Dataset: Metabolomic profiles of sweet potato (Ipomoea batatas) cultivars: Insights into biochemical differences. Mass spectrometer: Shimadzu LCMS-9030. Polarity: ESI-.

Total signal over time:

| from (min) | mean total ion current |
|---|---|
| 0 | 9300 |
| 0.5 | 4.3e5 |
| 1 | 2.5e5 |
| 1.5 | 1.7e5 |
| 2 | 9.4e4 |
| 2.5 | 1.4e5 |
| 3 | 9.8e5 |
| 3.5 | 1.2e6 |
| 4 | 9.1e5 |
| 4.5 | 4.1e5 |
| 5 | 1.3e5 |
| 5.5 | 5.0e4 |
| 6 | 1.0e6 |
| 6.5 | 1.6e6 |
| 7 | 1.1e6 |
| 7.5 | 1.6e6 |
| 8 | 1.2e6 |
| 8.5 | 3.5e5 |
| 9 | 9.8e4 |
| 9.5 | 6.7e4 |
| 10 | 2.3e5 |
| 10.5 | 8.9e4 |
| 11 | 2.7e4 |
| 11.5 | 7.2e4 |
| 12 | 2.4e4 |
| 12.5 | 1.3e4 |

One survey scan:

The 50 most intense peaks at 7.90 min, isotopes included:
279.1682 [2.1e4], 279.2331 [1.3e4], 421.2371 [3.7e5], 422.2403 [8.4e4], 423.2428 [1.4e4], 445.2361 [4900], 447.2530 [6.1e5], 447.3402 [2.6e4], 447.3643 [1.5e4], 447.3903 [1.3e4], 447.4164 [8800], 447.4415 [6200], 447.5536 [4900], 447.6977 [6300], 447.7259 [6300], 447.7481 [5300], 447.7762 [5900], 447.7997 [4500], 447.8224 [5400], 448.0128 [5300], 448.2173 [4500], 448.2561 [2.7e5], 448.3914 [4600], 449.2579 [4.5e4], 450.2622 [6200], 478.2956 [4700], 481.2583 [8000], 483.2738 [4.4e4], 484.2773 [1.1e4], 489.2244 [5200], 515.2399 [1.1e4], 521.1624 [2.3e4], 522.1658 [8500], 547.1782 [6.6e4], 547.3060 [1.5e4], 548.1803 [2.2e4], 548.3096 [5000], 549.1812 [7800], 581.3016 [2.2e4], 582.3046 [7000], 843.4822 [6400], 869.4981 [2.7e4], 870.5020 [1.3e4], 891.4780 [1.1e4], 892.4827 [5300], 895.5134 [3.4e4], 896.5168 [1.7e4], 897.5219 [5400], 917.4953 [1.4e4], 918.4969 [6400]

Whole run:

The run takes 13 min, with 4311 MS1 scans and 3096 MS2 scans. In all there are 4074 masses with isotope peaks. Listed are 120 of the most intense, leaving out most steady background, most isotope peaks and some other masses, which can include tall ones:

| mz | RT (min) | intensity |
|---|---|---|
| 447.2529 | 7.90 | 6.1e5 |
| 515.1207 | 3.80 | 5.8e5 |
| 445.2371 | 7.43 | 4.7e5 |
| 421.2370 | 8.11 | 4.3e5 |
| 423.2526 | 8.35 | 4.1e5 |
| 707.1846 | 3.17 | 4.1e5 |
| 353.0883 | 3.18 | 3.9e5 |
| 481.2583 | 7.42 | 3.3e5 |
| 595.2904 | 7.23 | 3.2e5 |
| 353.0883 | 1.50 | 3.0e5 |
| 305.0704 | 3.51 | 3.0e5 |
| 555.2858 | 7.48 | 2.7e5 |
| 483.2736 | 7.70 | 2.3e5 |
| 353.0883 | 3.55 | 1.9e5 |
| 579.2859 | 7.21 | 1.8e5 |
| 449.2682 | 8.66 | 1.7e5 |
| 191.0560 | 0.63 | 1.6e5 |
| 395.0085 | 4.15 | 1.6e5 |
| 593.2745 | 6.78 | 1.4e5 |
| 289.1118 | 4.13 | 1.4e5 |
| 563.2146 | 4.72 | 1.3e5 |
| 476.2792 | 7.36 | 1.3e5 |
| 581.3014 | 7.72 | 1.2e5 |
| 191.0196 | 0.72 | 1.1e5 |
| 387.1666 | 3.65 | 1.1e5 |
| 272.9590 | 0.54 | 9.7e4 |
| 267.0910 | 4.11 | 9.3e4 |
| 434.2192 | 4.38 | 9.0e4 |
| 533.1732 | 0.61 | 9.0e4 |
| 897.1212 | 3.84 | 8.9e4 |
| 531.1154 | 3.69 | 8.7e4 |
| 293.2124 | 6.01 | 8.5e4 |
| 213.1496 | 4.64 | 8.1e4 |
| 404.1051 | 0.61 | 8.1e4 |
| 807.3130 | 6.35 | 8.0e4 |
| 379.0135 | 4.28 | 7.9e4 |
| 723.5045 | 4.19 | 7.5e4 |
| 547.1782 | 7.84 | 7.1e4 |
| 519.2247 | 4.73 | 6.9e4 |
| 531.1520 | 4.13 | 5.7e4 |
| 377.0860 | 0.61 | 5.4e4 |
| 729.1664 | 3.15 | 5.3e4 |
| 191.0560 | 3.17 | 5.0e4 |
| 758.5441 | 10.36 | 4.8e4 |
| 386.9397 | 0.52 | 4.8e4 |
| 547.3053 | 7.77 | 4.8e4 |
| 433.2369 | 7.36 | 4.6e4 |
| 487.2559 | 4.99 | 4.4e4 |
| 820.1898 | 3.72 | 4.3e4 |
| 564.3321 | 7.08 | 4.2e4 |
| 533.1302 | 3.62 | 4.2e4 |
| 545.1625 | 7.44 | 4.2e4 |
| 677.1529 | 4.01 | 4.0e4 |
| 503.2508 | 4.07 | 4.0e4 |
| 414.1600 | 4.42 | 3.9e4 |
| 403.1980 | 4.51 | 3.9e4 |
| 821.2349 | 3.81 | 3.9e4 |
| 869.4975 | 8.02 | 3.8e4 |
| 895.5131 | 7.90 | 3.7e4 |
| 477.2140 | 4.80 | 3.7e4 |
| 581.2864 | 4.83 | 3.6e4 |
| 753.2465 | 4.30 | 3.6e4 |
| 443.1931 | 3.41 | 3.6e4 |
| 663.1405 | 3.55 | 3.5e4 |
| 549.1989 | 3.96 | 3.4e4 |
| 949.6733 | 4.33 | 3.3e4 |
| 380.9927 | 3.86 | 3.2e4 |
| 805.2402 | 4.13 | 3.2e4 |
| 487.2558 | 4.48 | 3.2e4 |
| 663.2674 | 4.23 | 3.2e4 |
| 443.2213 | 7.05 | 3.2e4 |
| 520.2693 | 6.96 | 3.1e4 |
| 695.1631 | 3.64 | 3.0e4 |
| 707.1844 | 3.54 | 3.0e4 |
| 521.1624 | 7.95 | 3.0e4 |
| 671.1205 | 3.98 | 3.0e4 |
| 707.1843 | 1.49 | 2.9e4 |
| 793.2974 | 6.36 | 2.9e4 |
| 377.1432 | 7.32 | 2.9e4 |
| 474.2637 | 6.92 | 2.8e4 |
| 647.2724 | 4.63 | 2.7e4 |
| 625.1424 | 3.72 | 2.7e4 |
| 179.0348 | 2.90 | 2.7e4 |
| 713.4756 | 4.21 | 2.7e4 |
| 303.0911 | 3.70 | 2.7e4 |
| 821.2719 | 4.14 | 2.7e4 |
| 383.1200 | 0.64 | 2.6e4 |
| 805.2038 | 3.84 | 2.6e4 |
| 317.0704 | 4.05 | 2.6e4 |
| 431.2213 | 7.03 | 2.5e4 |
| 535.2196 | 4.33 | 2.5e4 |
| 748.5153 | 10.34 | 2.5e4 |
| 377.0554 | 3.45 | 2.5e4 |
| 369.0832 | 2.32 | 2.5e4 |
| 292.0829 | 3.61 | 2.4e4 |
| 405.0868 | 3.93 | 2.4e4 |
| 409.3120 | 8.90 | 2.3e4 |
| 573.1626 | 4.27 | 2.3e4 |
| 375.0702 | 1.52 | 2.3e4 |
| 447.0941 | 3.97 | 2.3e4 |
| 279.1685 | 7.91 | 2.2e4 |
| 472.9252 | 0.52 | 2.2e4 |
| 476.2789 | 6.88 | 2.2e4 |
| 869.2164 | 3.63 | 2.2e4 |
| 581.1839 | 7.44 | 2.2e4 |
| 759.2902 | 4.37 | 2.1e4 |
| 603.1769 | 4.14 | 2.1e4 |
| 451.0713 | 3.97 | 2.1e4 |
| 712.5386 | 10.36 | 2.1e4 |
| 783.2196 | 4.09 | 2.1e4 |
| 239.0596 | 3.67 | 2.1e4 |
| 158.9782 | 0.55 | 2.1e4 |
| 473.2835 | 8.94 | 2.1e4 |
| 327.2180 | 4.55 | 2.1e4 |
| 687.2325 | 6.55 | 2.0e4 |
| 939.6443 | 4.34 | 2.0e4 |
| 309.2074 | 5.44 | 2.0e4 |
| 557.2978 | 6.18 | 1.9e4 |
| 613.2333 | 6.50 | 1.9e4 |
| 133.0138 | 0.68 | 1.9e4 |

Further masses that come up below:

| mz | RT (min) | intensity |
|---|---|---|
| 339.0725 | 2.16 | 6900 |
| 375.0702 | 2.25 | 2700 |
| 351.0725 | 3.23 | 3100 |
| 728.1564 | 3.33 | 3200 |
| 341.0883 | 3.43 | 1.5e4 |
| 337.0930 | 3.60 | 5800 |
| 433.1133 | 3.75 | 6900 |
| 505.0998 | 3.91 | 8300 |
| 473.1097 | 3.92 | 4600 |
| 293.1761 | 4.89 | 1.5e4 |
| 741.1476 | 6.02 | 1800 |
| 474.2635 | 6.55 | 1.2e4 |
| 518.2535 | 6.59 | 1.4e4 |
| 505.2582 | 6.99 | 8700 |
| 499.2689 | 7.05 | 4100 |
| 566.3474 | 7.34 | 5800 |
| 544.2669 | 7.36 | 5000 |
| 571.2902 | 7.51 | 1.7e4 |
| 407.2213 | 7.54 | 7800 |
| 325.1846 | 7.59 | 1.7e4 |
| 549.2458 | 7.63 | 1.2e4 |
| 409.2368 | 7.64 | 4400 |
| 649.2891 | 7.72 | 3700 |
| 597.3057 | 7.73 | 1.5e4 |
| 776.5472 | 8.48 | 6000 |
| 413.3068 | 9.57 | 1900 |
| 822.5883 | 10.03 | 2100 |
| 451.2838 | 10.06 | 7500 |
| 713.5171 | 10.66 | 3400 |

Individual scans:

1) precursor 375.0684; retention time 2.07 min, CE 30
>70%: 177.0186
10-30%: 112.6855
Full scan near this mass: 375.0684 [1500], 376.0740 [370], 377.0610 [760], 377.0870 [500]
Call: Tentatively Cryptochlorogenic acid, O=C(C=Cc1ccc(O)c(O)c1)OC1C(O)CC(O)(C(=O)O)CC1O or a related isomer (C16H18O9, [M+Na-2H]-). Another ion of the same compound would help confirm this. (p = 0.56).
Peak assignments: 177.0186 = C9H5O4-

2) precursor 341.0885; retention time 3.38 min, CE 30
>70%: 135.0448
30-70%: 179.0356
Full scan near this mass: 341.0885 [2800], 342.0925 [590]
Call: Likely Caffeic acid hexoside, O=C(C=Cc1ccc(O)c(O)c1)OC1OC(CO)C(O)C(O)C1O or a close isomer (C15H18O9, [M-H]-). (p = 0.81).
Chance of each structure for C15H18O9 [M-H]-: Caffeic acid hexoside, O=C(C=Cc1ccc(O)c(O)c1)OC1OC(CO)C(O)C(O)C1O: 13%; O=C(C=Cc1ccc(O)c(O)c1)OC1C(O)C(O)C(O)C(O)C1O: 5%; O=CC(OC(=O)C=Cc1ccc(O)c(O)c1)C(O)C(O)C(O)CO: 5%; Glucocaffeic acid, O=C(O)C=Cc1ccc(OC2OC(CO)C(O)C(O)C2O)c(O)c1: 4%; Caffeic acid 3-glucoside, O=C(O)C=Cc1ccc(O)c(OC2OC(CO)C(O)C(O)C2O)c1: 3%; none of these: 70%
Peak assignments: 179.0356 = C9H7O4-; 135.0448 = C8H7O2-

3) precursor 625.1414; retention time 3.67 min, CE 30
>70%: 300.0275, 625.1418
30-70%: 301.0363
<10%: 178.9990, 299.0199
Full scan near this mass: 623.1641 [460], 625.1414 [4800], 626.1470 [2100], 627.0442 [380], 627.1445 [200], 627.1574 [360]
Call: Likely Quercetin 3-O-sophoroside, O=c1c(OC2OC(CO)C(O)C(O)C2OC2OC(CO)C(O)C(O)C2O)c(-c2ccc(O)c(O)c2)oc2cc(O)cc(O)c12 or a close isomer (C27H30O17, [M-H]-). (p = 0.84).
Chance of each structure for C27H30O17 [M-H]-: Quercetin 3-O-sophoroside, O=c1c(OC2OC(CO)C(O)C(O)C2OC2OC(CO)C(O)C(O)C2O)c(-c2ccc(O)c(O)c2)oc2cc(O)cc(O)c12: 11%; none of these: 89%
Peak assignments: 625.1418 = C27H29O17- (precursor); 301.0363 = C15H9O7-; 300.0275 = C15H8O7-•

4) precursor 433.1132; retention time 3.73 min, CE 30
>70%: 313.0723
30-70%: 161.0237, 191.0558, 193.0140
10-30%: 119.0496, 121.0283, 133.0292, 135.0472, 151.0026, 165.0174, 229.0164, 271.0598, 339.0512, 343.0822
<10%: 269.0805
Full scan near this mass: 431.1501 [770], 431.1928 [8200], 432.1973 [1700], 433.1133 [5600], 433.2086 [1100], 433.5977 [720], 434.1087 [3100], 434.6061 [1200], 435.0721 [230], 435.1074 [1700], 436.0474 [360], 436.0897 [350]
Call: Likely Hemiphloin, O=C1CC(c2ccc(O)cc2)Oc2cc(O)c(C3OC(CO)C(O)C(O)C3O)c(O)c21 or a close isomer (C21H22O10, [M-H]-). (p = 0.74).
Chance of each structure for C21H22O10 [M-H]-: Hemiphloin, O=C1CC(c2ccc(O)cc2)Oc2cc(O)c(C3OC(CO)C(O)C(O)C3O)c(O)c21: 17%; 8-C-Glucosylnaringenin, O=C1CC(c2ccc(O)cc2)Oc2c1c(O)cc(O)c2C1OC(CO)C(O)C(O)C1O: 14%; none of these: 69%
Peak assignments: 343.0822 = C18H15O7- (C3H6O3 lost); 339.0512 = C18H11O7-; 313.0723 = C17H13O6-; 271.0598 = C15H11O5-; 269.0805 = C16H13O4-; 193.0140 = C9H5O5-; 191.0558 = C7H11O6-; 161.0237 = C9H5O3-; 133.0292 = C8H5O2-; 119.0496 = C8H7O-

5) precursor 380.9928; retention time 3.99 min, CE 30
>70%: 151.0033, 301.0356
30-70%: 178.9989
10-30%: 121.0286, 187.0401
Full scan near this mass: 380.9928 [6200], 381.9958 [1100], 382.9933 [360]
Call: Tentatively quercetin 3'-sulfate, O=c1c(O)c(-c2ccc(O)c(OS(=O)(=O)O)c2)oc2cc(O)cc(O)c12 or a related isomer (C15H10O10S, [M-H]-). (p = 0.52).
Peak assignments: 301.0356 = C15H9O7- (SO3 lost); 187.0401 = C11H7O3-; 121.0286 = C7H5O2-

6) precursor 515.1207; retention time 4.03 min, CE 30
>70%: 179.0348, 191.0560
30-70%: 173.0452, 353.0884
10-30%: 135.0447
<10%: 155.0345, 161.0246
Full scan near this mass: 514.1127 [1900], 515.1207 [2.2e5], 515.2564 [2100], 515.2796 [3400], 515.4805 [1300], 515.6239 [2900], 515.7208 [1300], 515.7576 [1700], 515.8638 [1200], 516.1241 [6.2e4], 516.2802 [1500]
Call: 3,4-di-O-caffeoylquinic acid, C25H24O12, [M-H]-, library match (level 2). SMILES O=C(C=Cc1ccc(O)c(O)c1)OC1CC(O)(C(=O)O)CC(O)C1OC(=O)C=Cc1ccc(O)c(O)c1 The spectrum does not separate it from Isochlorogenic acid A (O=C(C=Cc1ccc(O)c(O)c1)OC1CC(O)(C(=O)O)CC(OC(=O)C=Cc2ccc(O)c(O)c2)C1O).
Peak assignments: 353.0884 = C16H17O9-; 191.0560 = C7H11O6-; 179.0348 = C9H7O4-; 173.0452 = C7H9O5-; 161.0246 = C9H5O3-; 155.0345 = C7H7O4-; 135.0447 = C8H7O2-

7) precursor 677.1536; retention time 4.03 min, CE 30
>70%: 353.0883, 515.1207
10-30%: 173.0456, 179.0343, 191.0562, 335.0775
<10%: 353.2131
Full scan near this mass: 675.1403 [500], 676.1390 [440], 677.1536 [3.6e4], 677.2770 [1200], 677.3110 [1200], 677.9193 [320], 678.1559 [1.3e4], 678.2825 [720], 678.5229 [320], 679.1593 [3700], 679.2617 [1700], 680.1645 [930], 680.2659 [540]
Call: [M-H]- of 3,4,5-tricaffeoylquinic acid (C34H30O15); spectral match. O=C(C=Cc1ccc(O)c(O)c1)OC1CC(O)(C(=O)O)CC(OC(=O)C=Cc2ccc(O)c(O)c2)C1OC(=O)C=Cc1ccc(O)c(O)c1.
Peak assignments: 515.1207 = C25H23O12-; 353.0883 = C16H17O9-; 335.0775 = C16H15O8-; 191.0562 = C7H11O6- quinate; 179.0343 = C9H7O4- caffeate; 173.0456 = C7H9O5-

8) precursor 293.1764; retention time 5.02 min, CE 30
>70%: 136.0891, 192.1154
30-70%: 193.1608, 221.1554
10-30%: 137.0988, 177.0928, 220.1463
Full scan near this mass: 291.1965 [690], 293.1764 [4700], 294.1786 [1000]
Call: Tentatively CC(C)(C)C1=CC(O)(CCC(=O)O)C=C(C(C)(C)C)C1=O (C17H26O4, [M-H]-). (p = 0.62). Likely class: Prenol lipids.
Chance of each structure for C17H26O4 [M-H]-: CC(C)(C)C1=CC(O)(CCC(=O)O)C=C(C(C)(C)C)C1=O: 62%; 2-(3,5-ditert-butyl-4-hydroxyphenoxy)propanoic acid, CC(Oc1cc(C(C)(C)C)c(O)c(C(C)(C)C)c1)C(=O)O: 7%; none of these: 31%
Peak assignments: 221.1554 = C14H21O2- (C3H4O2 lost); 220.1463 = C14H20O2-•; 192.1154 = C12H16O2-•; 177.0928 = C11H13O2-; 136.0891 = C9H12O-•

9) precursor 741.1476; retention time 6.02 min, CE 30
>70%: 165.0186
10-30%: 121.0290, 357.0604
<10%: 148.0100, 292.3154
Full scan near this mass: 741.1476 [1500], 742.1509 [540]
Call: Tentatively O=C(O)c1ccc(C(=O)OCCOC(=O)c2ccc(C(=O)OCCOC(=O)c3ccc(C(=O)OCCOC(=O)c4ccc(C(=O)O)cc4)cc3)cc2)cc1 (C38H30O16, [M-H]-). A better scan would help confirm this. (p = 0.51).
Chance of each structure for C38H30O16 [M-H]-: O=C(O)c1ccc(C(=O)OCCOC(=O)c2ccc(C(=O)OCCOC(=O)c3ccc(C(=O)OCCOC(=O)c4ccc(C(=O)O)cc4)cc3)cc2)cc1: 51%; none of these: 49%
Peak assignments: 357.0604 = C18H13O8-; 165.0186 = C8H5O4-; 121.0290 = C7H5O2-

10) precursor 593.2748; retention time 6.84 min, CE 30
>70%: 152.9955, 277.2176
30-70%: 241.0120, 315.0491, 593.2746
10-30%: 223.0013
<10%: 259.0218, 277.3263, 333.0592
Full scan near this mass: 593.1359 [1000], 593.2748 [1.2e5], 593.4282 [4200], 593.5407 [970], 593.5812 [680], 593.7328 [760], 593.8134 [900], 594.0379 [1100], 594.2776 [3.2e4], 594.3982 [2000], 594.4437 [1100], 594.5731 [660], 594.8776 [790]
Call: [M-H]- of LPI 18:3, C27H47O12P (rule-based lipid annotation).
Peak assignments: 593.2746 = C27H46O12P- (precursor); 315.0491 = C9H16O10P-; 277.2176 = C18H29O2-; 241.0120 = C6H10O8P-; 223.0013 = C6H8O7P-; 152.9955 = C3H6O5P-

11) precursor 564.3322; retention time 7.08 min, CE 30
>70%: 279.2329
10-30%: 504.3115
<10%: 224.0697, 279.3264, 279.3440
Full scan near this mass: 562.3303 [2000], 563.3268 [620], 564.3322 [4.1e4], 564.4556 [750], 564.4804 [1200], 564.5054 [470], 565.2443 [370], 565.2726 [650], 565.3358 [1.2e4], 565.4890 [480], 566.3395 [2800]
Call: [M+HCOO]- of LPC 18:2, C26H50NO7P (rule-based lipid annotation).
Peak assignments: 279.2329 = C18H31O2-; 224.0697 = C7H15NO5P-

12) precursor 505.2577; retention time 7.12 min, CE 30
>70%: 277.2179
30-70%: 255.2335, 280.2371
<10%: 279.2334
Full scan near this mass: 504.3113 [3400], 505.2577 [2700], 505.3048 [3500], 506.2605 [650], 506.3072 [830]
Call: A weak lead: LPG 18:3, C24H43O9P, [M-H]-. (p = 0.51) The spectrum may be mixed.
Peak assignments: 279.2334 = C18H31O2-; 277.2179 = C18H29O2-; 255.2335 = C16H31O2-

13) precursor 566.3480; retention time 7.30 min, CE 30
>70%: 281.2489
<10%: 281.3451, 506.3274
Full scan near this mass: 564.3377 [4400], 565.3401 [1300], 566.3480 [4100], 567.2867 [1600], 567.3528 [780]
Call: [M+HCOO]- of LPC 18:1, C26H52NO7P (rule-based lipid annotation).
Peak assignments: 281.2489 = C18H33O2-

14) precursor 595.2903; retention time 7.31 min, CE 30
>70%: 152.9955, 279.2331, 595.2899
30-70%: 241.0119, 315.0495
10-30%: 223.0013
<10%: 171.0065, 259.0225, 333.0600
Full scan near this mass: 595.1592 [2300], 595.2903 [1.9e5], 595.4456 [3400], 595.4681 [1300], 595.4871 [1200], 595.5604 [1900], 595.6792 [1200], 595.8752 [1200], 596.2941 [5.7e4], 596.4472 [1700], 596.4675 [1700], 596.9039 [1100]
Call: LPI 18:2, C27H49O12P, [M-H]-; lysophosphatidylinositol by its class-specific fragments. The chain is known only by its carbons and double bonds.
Peak assignments: 595.2899 = C27H48O12P- (precursor); 279.2331 = C18H31O2-; 241.0119 = C6H10O8P-; 223.0013 = C6H8O7P-; 152.9955 = C3H6O5P-

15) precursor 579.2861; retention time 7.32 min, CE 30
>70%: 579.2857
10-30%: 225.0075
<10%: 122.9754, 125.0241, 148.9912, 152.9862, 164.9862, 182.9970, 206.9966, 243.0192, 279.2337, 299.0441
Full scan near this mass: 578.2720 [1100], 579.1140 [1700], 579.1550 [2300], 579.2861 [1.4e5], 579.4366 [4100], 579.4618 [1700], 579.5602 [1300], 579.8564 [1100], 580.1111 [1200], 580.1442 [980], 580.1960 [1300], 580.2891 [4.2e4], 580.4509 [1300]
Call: Likely the lipid SQMG 18:2 (C27H48O11S, [M-H]-). (p = 0.73).
Peak assignments: 579.2857 = C27H47O11S- (precursor); 299.0441 = C9H15O9S-; 279.2337 = C18H31O2-; 225.0075 = C6H9O7S-; 206.9966 = C6H7O6S-; 182.9970 = C4H7O6S-; 164.9862 = C4H5O5S-; 152.9862 = C3H5O5S-; 148.9912 = C4H5O4S-; 125.0241 = C6H5O3-; 122.9754 = C2H3O4S-

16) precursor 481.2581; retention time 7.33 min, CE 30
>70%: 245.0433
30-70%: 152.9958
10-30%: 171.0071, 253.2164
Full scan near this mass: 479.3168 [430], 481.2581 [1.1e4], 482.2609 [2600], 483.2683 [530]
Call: [M-H]- of LPG 16:1, C22H43O9P (rule-based lipid annotation). Double-bond position and branching are not determined.
Peak assignments: 253.2164 = C16H29O2-; 245.0433 = C6H14O8P-; 171.0071 = C3H8O6P-; 152.9958 = C3H6O5P-

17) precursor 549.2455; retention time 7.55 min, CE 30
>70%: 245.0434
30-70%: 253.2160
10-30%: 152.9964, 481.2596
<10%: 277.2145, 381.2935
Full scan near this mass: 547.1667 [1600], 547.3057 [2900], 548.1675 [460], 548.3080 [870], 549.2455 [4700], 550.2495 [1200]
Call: Likely the lipid LPA 18:1 (C21H41O7P, [M+CF3COO]-). Another ion of the same compound would help confirm this. (p = 0.80).
Peak assignments: 277.2145 = C16H28F3-; 253.2160 = C16H29O2-

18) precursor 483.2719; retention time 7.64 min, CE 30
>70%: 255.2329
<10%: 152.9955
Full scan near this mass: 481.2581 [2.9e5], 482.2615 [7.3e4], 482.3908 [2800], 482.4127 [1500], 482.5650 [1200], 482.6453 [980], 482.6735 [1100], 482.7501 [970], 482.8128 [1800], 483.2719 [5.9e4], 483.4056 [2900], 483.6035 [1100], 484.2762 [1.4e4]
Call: Lipid: LPG 16:0 (C22H45O9P, [M-H]-).
Peak assignments: 255.2329 = C16H31O2-; 152.9955 = C3H6O5P-

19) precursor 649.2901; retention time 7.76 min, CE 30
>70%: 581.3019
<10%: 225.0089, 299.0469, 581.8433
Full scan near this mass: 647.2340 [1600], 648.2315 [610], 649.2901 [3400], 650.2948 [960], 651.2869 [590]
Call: A weak lead: SQMG 18:1, C27H50O11S, [M-H+HCOONa]-. Another ion of the same compound would help confirm this. (p = 0.54).
Peak assignments: 581.3019 = C27H49O11S- (CHNaO2 lost)

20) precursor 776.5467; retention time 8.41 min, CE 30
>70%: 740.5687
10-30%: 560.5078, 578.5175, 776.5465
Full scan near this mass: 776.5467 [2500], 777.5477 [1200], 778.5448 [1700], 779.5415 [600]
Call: Likely the lipid HexCer 36:2;O3 (C42H79NO9, [M+Cl]-). (p = 0.84).
Peak assignments: 776.5465 = C42H79ClNO9- (precursor); 740.5687 = C42H78NO9- (HCl lost); 578.5175 = C36H68NO4-; 560.5078 = C38H69Cl-•

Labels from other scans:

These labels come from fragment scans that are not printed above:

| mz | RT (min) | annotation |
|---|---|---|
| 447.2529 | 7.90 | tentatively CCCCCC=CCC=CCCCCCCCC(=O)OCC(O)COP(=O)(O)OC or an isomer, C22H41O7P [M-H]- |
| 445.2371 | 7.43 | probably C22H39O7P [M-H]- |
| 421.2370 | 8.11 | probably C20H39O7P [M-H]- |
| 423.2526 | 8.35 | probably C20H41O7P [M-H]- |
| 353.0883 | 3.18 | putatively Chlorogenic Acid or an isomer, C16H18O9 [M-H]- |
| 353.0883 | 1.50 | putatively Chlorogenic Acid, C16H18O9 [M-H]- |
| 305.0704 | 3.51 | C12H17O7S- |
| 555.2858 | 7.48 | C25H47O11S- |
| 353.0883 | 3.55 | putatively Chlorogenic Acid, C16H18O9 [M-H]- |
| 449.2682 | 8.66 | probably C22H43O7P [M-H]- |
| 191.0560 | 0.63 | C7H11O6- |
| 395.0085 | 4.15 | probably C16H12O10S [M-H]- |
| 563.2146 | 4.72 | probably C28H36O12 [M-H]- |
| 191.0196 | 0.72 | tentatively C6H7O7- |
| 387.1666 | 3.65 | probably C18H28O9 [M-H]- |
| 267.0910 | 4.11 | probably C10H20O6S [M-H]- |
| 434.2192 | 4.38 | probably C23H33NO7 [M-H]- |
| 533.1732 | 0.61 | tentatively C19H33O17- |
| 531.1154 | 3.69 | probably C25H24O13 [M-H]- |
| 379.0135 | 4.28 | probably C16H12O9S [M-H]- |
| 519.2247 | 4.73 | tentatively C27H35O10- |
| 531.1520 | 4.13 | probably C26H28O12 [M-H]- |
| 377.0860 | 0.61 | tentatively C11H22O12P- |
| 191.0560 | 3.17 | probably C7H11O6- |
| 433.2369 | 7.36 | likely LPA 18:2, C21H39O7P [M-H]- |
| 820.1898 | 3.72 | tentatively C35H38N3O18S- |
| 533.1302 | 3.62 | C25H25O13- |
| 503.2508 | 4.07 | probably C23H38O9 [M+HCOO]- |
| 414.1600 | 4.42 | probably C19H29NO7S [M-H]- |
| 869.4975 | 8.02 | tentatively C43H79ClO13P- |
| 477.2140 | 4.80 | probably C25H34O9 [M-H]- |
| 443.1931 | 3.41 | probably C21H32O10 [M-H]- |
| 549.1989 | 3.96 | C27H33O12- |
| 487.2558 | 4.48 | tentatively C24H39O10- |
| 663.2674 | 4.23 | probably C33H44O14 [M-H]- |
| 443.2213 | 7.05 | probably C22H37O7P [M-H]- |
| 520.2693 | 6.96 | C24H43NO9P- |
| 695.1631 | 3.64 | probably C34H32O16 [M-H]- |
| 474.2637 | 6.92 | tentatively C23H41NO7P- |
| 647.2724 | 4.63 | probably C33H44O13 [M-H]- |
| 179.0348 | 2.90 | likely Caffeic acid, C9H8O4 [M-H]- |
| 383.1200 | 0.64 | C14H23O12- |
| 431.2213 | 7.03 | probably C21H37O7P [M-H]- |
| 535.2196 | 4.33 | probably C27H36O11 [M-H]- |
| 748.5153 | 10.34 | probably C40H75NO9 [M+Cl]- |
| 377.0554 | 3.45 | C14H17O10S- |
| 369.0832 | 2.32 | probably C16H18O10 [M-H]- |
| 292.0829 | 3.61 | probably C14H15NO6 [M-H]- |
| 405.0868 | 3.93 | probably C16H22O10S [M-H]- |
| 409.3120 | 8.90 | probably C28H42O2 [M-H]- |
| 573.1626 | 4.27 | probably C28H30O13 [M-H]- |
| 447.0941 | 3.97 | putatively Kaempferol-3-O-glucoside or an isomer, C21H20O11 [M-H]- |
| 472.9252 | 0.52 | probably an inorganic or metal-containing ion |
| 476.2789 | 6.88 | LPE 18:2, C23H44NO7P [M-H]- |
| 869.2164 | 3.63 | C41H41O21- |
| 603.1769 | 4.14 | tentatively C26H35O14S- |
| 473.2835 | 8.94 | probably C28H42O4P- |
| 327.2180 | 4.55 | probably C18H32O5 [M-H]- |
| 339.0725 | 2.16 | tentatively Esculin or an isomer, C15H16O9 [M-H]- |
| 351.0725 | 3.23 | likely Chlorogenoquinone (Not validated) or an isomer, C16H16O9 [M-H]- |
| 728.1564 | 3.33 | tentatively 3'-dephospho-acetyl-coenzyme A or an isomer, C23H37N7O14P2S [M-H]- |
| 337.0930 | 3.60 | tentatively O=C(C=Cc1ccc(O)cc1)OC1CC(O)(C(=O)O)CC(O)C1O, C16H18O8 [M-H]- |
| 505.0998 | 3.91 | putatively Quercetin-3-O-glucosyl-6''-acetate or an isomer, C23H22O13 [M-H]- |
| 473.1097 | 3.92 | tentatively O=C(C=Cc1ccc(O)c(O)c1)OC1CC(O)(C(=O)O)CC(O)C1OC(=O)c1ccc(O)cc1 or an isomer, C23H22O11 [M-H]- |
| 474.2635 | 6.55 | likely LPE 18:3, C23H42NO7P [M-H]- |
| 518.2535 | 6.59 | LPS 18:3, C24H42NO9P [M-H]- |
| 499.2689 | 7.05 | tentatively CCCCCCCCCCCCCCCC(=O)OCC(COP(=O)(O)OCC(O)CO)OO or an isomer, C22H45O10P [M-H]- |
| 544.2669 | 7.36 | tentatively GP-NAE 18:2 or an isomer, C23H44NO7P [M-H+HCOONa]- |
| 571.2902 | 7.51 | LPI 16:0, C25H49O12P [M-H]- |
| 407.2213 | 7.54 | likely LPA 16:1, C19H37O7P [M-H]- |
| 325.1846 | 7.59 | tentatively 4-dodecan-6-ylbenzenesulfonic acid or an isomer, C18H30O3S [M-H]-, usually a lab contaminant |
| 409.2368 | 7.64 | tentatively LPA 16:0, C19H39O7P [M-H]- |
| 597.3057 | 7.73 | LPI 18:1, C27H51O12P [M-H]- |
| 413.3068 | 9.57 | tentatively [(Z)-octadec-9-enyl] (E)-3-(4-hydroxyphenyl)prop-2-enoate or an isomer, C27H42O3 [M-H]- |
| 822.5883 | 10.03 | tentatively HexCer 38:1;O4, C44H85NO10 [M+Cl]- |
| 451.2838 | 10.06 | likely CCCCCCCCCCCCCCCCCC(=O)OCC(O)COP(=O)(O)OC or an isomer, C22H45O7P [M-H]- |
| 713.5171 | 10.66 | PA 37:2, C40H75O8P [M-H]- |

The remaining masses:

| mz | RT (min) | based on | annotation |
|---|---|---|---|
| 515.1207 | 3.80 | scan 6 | putatively 3,4-di-O-caffeoylquinic acid or an isomer, C25H24O12 [M-H]- |
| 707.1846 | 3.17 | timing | probably [2M-H]- of the molecule that gives 353.0883 (putatively Chlorogenic Acid or an isomer) |
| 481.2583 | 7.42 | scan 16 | LPG 16:1, C22H43O9P [M-H]- |
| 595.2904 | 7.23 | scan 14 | LPI 18:2, C27H49O12P [M-H]- |
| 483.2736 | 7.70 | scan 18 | LPG 16:0, C22H45O9P [M-H]- |
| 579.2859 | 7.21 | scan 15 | likely SQMG 18:2, C27H48O11S [M-H]- |
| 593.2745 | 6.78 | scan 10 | LPI 18:3, C27H47O12P [M-H]- |
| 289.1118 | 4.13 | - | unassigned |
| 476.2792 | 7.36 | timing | probably [M-H]- of the molecule that gives 544.2669 (tentatively GP-NAE 18:2 or an isomer) |
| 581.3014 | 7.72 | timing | probably [M-H]- of the molecule that gives 649.2891 (tentatively SQMG 18:1) |
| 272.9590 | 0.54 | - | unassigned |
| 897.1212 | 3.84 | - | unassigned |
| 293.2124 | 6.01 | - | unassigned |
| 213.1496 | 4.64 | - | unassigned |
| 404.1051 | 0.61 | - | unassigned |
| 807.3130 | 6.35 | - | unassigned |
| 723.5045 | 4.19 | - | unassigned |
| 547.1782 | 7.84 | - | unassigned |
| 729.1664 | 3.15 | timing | probably [2M+Na-2H]- of the molecule that gives 353.0883 (putatively Chlorogenic Acid or an isomer) |
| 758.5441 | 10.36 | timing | probably [M+HCOO]- of the molecule that gives 748.5153 (C40H75NO9) |
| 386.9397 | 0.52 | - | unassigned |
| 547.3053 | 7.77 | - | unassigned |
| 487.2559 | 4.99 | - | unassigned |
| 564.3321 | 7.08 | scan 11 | LPC 18:2, C26H50NO7P [M+HCOO]- |
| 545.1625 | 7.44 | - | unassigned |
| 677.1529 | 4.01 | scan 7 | putatively 3,4,5-tricaffeoylquinic acid, C34H30O15 [M-H]- |
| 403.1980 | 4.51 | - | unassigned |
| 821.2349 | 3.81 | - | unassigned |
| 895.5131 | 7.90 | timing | probably [2M-H]- of the molecule that gives 447.2529 (tentatively CCCCCC=CCC=CCCCCCCCC(=O)OCC(O)COP(=O)(O)OC or an isomer) |
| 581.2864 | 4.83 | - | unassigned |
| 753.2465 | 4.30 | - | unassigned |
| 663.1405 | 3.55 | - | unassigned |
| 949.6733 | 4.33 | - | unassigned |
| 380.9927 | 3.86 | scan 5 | tentatively quercetin 3'-sulfate or an isomer, C15H10O10S [M-H]- |
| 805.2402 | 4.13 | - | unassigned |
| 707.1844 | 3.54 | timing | probably [2M-H]- of the molecule that gives 353.0883 (putatively Chlorogenic Acid) |
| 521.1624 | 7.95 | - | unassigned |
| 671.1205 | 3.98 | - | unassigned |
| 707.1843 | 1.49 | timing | probably [2M-H]- of the molecule that gives 353.0883 (putatively Chlorogenic Acid) |
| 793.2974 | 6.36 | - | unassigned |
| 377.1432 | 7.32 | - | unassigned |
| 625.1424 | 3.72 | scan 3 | likely Quercetin 3-O-sophoroside or an isomer, C27H30O17 [M-H]- |
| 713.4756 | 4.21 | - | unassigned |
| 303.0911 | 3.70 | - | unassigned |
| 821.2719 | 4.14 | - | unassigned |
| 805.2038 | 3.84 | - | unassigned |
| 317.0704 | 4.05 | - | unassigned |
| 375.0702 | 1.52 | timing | probably [M+Na-2H]- of the molecule that gives 353.0883 (putatively Chlorogenic Acid) |
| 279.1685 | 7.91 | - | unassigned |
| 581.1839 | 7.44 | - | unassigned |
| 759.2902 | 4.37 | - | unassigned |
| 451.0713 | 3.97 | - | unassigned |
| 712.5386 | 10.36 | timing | probably [M-H]- of the molecule that gives 748.5153 (C40H75NO9) |
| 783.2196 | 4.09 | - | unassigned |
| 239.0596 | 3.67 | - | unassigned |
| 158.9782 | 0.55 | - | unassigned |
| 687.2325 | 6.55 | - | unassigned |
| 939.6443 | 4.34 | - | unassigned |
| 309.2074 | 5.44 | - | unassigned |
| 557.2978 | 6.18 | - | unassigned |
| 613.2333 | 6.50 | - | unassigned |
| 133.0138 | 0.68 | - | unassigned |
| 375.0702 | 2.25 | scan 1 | tentatively Cryptochlorogenic acid or an isomer, C16H18O9 [M+Na-2H]- |
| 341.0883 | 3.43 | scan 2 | likely Caffeic acid hexoside or an isomer, C15H18O9 [M-H]- |
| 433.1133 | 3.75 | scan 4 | likely Hemiphloin or an isomer, C21H22O10 [M-H]- |
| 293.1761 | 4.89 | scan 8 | tentatively CC(C)(C)C1=CC(O)(CCC(=O)O)C=C(C(C)(C)C)C1=O, C17H26O4 [M-H]-, usually a lab contaminant |
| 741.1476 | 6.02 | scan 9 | tentatively O=C(O)c1ccc(C(=O)OCCOC(=O)c2ccc(C(=O)OCCOC(=O)c3ccc(C(=O)OCCOC(=O)c4ccc(C(=O)O)cc4)cc3)cc2)cc1, C38H30O16 [M-H]-, usually a lab contaminant |
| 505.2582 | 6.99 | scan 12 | tentatively LPG 18:3, C24H43O9P [M-H]- (the spectrum may be mixed) |
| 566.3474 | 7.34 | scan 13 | LPC 18:1, C26H52NO7P [M+HCOO]- |
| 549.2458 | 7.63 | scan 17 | likely LPA 18:1, C21H41O7P [M+CF3COO]- |
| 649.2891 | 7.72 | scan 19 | tentatively SQMG 18:1, C27H50O11S [M-H+HCOONa]- |
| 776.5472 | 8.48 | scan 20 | likely HexCer 36:2;O3, C42H79NO9 [M+Cl]- |

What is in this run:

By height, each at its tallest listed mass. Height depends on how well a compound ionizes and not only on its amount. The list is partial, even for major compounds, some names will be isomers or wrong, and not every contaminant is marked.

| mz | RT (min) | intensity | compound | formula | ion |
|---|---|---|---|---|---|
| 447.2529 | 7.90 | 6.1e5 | tentatively CCCCCC=CCC=CCCCCCCCC(=O)OCC(O)COP(=O)(O)OC or an isomer | C22H41O7P | [M-H]- |
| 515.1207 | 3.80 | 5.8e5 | putatively 3,4-di-O-caffeoylquinic acid or an isomer | C25H24O12 | [M-H]- |
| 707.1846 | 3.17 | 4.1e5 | putatively Chlorogenic Acid or an isomer | C16H18O9 | probably [2M-H]- |
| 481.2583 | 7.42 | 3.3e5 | LPG 16:1 | C22H43O9P | [M-H]- |
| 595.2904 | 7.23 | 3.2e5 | LPI 18:2 | C27H49O12P | [M-H]- |
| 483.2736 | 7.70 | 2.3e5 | LPG 16:0 | C22H45O9P | [M-H]- |
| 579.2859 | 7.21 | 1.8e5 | likely SQMG 18:2 | C27H48O11S | [M-H]- |
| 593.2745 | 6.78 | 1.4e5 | LPI 18:3 | C27H47O12P | [M-H]- |
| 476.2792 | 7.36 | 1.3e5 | tentatively GP-NAE 18:2 or an isomer | C23H44NO7P | probably [M-H]- |
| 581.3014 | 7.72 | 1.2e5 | tentatively SQMG 18:1 | C27H50O11S | probably [M-H]- |
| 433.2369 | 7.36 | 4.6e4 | likely LPA 18:2 | C21H39O7P | [M-H]- |
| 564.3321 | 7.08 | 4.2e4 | LPC 18:2 | C26H50NO7P | [M+HCOO]- |
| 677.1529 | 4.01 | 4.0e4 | putatively 3,4,5-tricaffeoylquinic acid | C34H30O15 | [M-H]- |
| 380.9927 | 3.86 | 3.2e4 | tentatively quercetin 3'-sulfate or an isomer | C15H10O10S | [M-H]- |
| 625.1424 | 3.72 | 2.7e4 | likely Quercetin 3-O-sophoroside or an isomer | C27H30O17 | [M-H]- |
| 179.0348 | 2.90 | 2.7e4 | likely Caffeic acid | C9H8O4 | [M-H]- |
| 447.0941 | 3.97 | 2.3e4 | putatively Kaempferol-3-O-glucoside or an isomer | C21H20O11 | [M-H]- |
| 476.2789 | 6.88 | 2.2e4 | LPE 18:2 | C23H44NO7P | [M-H]- |
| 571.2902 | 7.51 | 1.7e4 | LPI 16:0 | C25H49O12P | [M-H]- |
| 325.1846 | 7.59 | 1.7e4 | tentatively 4-dodecan-6-ylbenzenesulfonic acid or an isomer, usually a lab contaminant | C18H30O3S | [M-H]- |
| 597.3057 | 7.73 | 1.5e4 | LPI 18:1 | C27H51O12P | [M-H]- |
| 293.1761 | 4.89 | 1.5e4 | tentatively CC(C)(C)C1=CC(O)(CCC(=O)O)C=C(C(C)(C)C)C1=O, usually a lab contaminant | C17H26O4 | [M-H]- |
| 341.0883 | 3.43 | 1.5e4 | likely Caffeic acid hexoside or an isomer | C15H18O9 | [M-H]- |
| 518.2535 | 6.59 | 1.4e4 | LPS 18:3 | C24H42NO9P | [M-H]- |
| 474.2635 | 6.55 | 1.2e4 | likely LPE 18:3 | C23H42NO7P | [M-H]- |
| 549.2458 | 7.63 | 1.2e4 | likely LPA 18:1 | C21H41O7P | [M+CF3COO]- |
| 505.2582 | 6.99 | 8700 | tentatively LPG 18:3 (the spectrum may be mixed) | C24H43O9P | [M-H]- |
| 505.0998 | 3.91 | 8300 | putatively Quercetin-3-O-glucosyl-6''-acetate or an isomer | C23H22O13 | [M-H]- |
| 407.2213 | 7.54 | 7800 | likely LPA 16:1 | C19H37O7P | [M-H]- |
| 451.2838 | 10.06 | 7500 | likely CCCCCCCCCCCCCCCCCC(=O)OCC(O)COP(=O)(O)OC or an isomer | C22H45O7P | [M-H]- |
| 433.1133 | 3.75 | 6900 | likely Hemiphloin or an isomer | C21H22O10 | [M-H]- |
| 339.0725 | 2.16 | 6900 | tentatively Esculin or an isomer | C15H16O9 | [M-H]- |
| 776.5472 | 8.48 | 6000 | likely HexCer 36:2;O3 | C42H79NO9 | [M+Cl]- |
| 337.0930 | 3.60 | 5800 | tentatively O=C(C=Cc1ccc(O)cc1)OC1CC(O)(C(=O)O)CC(O)C1O | C16H18O8 | [M-H]- |
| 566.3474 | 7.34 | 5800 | LPC 18:1 | C26H52NO7P | [M+HCOO]- |
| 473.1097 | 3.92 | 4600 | tentatively O=C(C=Cc1ccc(O)c(O)c1)OC1CC(O)(C(=O)O)CC(O)C1OC(=O)c1ccc(O)cc1 or an isomer | C23H22O11 | [M-H]- |
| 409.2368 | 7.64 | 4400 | tentatively LPA 16:0 | C19H39O7P | [M-H]- |
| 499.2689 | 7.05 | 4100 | tentatively CCCCCCCCCCCCCCCC(=O)OCC(COP(=O)(O)OCC(O)CO)OO or an isomer | C22H45O10P | [M-H]- |
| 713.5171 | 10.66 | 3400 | PA 37:2 | C40H75O8P | [M-H]- |
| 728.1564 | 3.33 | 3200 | tentatively 3'-dephospho-acetyl-coenzyme A or an isomer | C23H37N7O14P2S | [M-H]- |
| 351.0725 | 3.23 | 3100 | likely Chlorogenoquinone (Not validated) or an isomer | C16H16O9 | [M-H]- |
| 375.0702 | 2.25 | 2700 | tentatively Cryptochlorogenic acid or an isomer | C16H18O9 | [M+Na-2H]- |
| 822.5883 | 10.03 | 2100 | tentatively HexCer 38:1;O4 | C44H85NO10 | [M+Cl]- |
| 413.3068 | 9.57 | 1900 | tentatively [(Z)-octadec-9-enyl] (E)-3-(4-hydroxyphenyl)prop-2-enoate or an isomer | C27H42O3 | [M-H]- |
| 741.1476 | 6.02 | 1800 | tentatively O=C(O)c1ccc(C(=O)OCCOC(=O)c2ccc(C(=O)OCCOC(=O)c3ccc(C(=O)OCCOC(=O)c4ccc(C(=O)O)cc4)cc3)cc2)cc1, usually a lab contaminant | C38H30O16 | [M-H]- |